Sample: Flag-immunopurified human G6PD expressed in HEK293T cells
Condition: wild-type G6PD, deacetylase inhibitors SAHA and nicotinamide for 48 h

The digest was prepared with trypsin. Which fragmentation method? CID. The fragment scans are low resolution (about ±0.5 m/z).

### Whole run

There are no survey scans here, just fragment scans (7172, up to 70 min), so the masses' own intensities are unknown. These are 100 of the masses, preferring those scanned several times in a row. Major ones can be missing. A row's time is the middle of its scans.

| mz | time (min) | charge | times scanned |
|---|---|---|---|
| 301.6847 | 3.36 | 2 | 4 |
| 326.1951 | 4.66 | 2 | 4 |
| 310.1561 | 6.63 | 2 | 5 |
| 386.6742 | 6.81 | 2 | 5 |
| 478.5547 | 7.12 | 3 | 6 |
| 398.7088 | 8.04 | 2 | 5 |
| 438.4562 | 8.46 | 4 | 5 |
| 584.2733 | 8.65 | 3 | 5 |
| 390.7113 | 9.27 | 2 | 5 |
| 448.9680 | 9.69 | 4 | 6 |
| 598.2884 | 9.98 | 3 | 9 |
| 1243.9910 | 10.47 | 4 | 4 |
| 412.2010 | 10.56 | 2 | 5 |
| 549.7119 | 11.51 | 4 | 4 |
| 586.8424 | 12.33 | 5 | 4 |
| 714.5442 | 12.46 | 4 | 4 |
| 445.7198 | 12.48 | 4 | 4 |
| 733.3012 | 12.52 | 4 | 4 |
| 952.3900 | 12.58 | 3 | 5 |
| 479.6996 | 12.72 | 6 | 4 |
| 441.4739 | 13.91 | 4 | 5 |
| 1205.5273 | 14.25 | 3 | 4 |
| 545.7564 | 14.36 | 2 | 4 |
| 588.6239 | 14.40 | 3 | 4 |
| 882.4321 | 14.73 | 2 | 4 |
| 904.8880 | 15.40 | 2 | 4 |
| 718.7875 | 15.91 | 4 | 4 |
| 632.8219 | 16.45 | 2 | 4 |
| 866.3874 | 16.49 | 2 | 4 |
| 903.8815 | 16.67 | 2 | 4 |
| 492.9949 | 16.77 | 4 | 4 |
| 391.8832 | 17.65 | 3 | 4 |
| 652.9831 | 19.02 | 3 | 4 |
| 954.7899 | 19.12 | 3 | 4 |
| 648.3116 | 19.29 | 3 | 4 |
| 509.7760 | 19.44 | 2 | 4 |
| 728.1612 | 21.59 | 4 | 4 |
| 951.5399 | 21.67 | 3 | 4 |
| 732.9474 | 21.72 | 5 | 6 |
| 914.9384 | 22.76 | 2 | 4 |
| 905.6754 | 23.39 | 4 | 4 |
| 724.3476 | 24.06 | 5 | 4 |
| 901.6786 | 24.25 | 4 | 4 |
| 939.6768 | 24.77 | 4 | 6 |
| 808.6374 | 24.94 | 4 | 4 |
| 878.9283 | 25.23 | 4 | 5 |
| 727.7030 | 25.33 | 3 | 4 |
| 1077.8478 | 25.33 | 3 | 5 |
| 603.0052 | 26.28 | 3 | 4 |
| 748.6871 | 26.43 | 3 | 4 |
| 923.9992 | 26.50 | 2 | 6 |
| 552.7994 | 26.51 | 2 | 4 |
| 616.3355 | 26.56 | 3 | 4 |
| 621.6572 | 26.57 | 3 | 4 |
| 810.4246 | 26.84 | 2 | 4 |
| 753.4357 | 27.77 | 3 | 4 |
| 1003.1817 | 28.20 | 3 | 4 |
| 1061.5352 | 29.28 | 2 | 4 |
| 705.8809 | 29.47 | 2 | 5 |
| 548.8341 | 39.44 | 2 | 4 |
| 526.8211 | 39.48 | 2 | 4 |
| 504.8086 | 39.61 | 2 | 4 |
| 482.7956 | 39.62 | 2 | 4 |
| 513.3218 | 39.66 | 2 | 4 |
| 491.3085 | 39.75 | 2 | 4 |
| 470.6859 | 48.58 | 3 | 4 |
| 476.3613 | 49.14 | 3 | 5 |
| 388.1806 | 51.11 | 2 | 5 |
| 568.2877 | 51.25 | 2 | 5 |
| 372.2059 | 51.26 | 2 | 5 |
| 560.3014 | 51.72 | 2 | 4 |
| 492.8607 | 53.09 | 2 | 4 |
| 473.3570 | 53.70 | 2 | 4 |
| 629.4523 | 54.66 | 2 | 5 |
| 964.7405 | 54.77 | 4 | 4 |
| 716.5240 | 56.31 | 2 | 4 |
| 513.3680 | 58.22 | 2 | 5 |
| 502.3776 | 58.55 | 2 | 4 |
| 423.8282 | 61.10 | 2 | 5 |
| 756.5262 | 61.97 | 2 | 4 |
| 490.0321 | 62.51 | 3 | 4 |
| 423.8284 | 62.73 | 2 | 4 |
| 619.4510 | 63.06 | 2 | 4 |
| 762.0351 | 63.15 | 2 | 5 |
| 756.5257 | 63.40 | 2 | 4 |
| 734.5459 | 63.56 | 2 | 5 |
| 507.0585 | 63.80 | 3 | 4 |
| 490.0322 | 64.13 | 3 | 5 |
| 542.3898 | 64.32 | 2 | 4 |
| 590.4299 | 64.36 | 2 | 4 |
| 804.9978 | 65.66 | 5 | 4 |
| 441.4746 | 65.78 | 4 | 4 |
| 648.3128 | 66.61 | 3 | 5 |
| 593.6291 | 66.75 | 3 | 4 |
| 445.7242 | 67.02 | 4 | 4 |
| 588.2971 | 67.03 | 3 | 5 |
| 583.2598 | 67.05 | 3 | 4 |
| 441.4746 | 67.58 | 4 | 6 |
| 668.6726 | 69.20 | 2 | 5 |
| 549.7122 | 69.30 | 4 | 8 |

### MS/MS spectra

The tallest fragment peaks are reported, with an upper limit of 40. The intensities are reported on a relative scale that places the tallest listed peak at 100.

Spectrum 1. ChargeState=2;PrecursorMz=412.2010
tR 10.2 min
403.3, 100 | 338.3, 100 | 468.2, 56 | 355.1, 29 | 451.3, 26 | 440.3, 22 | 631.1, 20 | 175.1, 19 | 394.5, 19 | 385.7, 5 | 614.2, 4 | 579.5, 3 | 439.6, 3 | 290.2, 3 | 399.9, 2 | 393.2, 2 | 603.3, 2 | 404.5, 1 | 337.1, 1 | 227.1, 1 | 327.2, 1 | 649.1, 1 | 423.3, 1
Labelled peaks: {"y1 +R": 175.1, "y2 +Y": 338.3, "y3 +L": 451.3, "b4-H2O": 355.1, "b5-H2O": 468.2, "b6-H2O": 631.1, "parent-H2O++": 403.3}
Match: EEGGLYR (good, 85%)
Source protein: Protein misato homolog 1 (MSTO1, Q9BUK6)

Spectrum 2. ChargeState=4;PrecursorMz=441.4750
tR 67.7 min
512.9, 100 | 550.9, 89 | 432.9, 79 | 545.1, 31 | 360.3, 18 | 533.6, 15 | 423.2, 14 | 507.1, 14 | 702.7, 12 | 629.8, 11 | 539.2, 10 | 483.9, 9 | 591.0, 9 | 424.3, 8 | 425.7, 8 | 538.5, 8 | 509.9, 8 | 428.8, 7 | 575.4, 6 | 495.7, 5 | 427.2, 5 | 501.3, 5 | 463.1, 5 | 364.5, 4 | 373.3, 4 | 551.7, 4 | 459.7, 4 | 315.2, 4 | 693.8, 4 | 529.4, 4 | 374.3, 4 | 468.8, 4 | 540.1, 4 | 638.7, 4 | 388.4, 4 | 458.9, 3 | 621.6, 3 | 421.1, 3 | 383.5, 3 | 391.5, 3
Labelled peaks: {"y3 +ANR": 360.3, "y5 +SQ": 575.4, "y11++": 591.0, "y13+++ +HM": 483.9, "y14+++ +S": 512.9, "y15+++ +N": 550.9, "b3 +LNS": 315.2, "b9++": 509.9, "b13++": 702.7, "b12-NH3++ or b12-H2O++": 629.8}
Match: LNSHMNALHLGSQANR (firm, 98%)
Source protein: Glucose-6-phosphate 1-dehydrogenase (G6PD, P11413)

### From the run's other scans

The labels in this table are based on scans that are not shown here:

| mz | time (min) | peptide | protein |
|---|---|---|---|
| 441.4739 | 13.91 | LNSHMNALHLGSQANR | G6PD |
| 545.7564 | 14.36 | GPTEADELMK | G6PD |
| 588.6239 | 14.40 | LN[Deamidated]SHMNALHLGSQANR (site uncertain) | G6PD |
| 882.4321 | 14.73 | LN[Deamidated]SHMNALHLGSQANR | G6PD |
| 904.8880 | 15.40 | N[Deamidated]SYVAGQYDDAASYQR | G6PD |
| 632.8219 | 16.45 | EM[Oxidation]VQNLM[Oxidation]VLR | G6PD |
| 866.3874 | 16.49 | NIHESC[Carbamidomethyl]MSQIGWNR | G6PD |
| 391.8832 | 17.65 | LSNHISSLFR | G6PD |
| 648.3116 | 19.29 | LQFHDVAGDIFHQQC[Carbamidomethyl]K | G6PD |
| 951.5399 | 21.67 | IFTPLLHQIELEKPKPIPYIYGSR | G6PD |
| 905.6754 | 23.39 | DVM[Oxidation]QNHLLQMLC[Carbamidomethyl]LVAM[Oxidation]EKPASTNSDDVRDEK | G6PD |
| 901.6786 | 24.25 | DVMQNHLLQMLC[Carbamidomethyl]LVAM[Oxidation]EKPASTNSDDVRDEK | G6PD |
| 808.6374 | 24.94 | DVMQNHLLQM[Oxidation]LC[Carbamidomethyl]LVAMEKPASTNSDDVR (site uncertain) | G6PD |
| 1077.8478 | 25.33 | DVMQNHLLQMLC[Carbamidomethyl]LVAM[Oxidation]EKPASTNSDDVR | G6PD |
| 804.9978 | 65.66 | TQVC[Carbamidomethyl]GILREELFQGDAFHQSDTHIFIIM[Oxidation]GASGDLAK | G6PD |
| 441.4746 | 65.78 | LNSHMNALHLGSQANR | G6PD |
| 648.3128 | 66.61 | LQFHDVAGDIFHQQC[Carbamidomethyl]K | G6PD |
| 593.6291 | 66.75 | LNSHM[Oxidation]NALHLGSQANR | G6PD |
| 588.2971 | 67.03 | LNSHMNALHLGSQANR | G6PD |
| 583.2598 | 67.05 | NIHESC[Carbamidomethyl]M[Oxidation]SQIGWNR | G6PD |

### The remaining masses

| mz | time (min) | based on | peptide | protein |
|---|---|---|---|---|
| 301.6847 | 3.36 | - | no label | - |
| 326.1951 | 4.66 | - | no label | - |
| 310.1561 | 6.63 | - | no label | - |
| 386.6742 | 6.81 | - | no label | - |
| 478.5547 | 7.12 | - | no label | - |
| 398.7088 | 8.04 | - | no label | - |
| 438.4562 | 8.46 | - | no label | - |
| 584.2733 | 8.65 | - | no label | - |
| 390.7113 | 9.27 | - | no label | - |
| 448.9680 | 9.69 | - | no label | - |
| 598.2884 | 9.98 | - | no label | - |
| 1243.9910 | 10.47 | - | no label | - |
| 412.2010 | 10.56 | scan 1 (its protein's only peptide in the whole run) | EEGGLYR | MSTO1 (rests on one peptide) |
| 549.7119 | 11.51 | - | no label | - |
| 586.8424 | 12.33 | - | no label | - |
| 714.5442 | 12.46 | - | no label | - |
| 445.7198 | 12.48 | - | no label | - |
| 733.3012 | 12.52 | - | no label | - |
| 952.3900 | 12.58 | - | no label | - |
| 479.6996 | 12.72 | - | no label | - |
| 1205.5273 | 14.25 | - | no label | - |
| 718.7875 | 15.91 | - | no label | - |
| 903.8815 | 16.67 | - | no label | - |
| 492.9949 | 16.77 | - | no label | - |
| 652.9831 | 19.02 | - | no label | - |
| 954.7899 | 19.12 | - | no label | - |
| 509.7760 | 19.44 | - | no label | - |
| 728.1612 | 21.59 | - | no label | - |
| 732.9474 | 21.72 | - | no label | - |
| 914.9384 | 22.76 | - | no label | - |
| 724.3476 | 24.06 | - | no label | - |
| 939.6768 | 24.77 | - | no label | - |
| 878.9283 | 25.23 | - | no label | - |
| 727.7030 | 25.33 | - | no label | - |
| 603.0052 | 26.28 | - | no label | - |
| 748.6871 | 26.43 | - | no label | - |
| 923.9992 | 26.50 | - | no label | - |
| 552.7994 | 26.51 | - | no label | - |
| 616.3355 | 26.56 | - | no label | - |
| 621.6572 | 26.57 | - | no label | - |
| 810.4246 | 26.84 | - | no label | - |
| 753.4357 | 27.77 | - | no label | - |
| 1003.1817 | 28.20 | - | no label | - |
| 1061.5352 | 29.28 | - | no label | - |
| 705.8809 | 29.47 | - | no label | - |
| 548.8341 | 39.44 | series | likely an ethoxylated polymer, in a series 44.026 Da apart in neutral mass | - |
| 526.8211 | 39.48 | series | likely an ethoxylated polymer, in a series 44.026 Da apart in neutral mass | - |
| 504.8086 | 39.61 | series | likely an ethoxylated polymer, in a series 44.026 Da apart in neutral mass | - |
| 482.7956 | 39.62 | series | likely an ethoxylated polymer, in a series 44.026 Da apart in neutral mass | - |
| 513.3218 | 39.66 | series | likely an ethoxylated polymer, in a series 44.026 Da apart in neutral mass | - |
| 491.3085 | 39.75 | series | likely an ethoxylated polymer, in a series 44.026 Da apart in neutral mass | - |
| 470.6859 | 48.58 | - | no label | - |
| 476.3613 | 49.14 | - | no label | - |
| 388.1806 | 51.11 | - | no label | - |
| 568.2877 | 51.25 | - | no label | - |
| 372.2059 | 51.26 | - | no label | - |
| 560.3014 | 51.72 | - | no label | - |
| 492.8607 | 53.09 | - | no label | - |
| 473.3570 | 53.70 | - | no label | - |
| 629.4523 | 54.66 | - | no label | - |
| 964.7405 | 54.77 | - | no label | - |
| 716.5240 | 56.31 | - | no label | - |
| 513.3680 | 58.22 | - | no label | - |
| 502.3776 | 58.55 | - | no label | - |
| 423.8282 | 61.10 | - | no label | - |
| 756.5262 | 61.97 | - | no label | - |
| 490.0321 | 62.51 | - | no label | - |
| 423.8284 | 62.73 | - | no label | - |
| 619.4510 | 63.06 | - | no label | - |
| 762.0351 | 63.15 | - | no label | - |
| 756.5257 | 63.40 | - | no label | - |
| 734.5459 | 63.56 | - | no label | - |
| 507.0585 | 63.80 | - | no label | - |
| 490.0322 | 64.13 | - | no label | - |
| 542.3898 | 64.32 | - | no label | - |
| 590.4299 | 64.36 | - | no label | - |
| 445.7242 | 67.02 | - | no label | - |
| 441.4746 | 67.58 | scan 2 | LNSHMNALHLGSQANR | G6PD |
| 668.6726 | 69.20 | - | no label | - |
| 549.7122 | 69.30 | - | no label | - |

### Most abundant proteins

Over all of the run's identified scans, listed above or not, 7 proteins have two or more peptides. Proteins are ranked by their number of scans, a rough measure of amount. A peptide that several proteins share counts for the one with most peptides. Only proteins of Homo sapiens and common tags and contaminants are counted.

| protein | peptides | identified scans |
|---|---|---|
| Glucose-6-phosphate 1-dehydrogenase (G6PD, P11413) | 82 | 1600 |
| Keratin, type II cytoskeletal 1 (KRT1, P04264), a common contaminant | 16 | 20 |
| Keratin, type I cytoskeletal 9 (KRT9, P35527), a common contaminant | 9 | 14 |
| Trypsin (P00761, Sus scrofa), a common contaminant | 3 | 14 |
| Keratin, type I cytoskeletal 10 (KRT10, P13645), a common contaminant | 9 | 13 |
| 60 kDa heat shock protein, mitochondrial (HSPD1, P10809) | 3 | 3 |
| Actin, cytoplasmic 2 (ACTG1, P63261) (or a close relative) | 2 | 2 |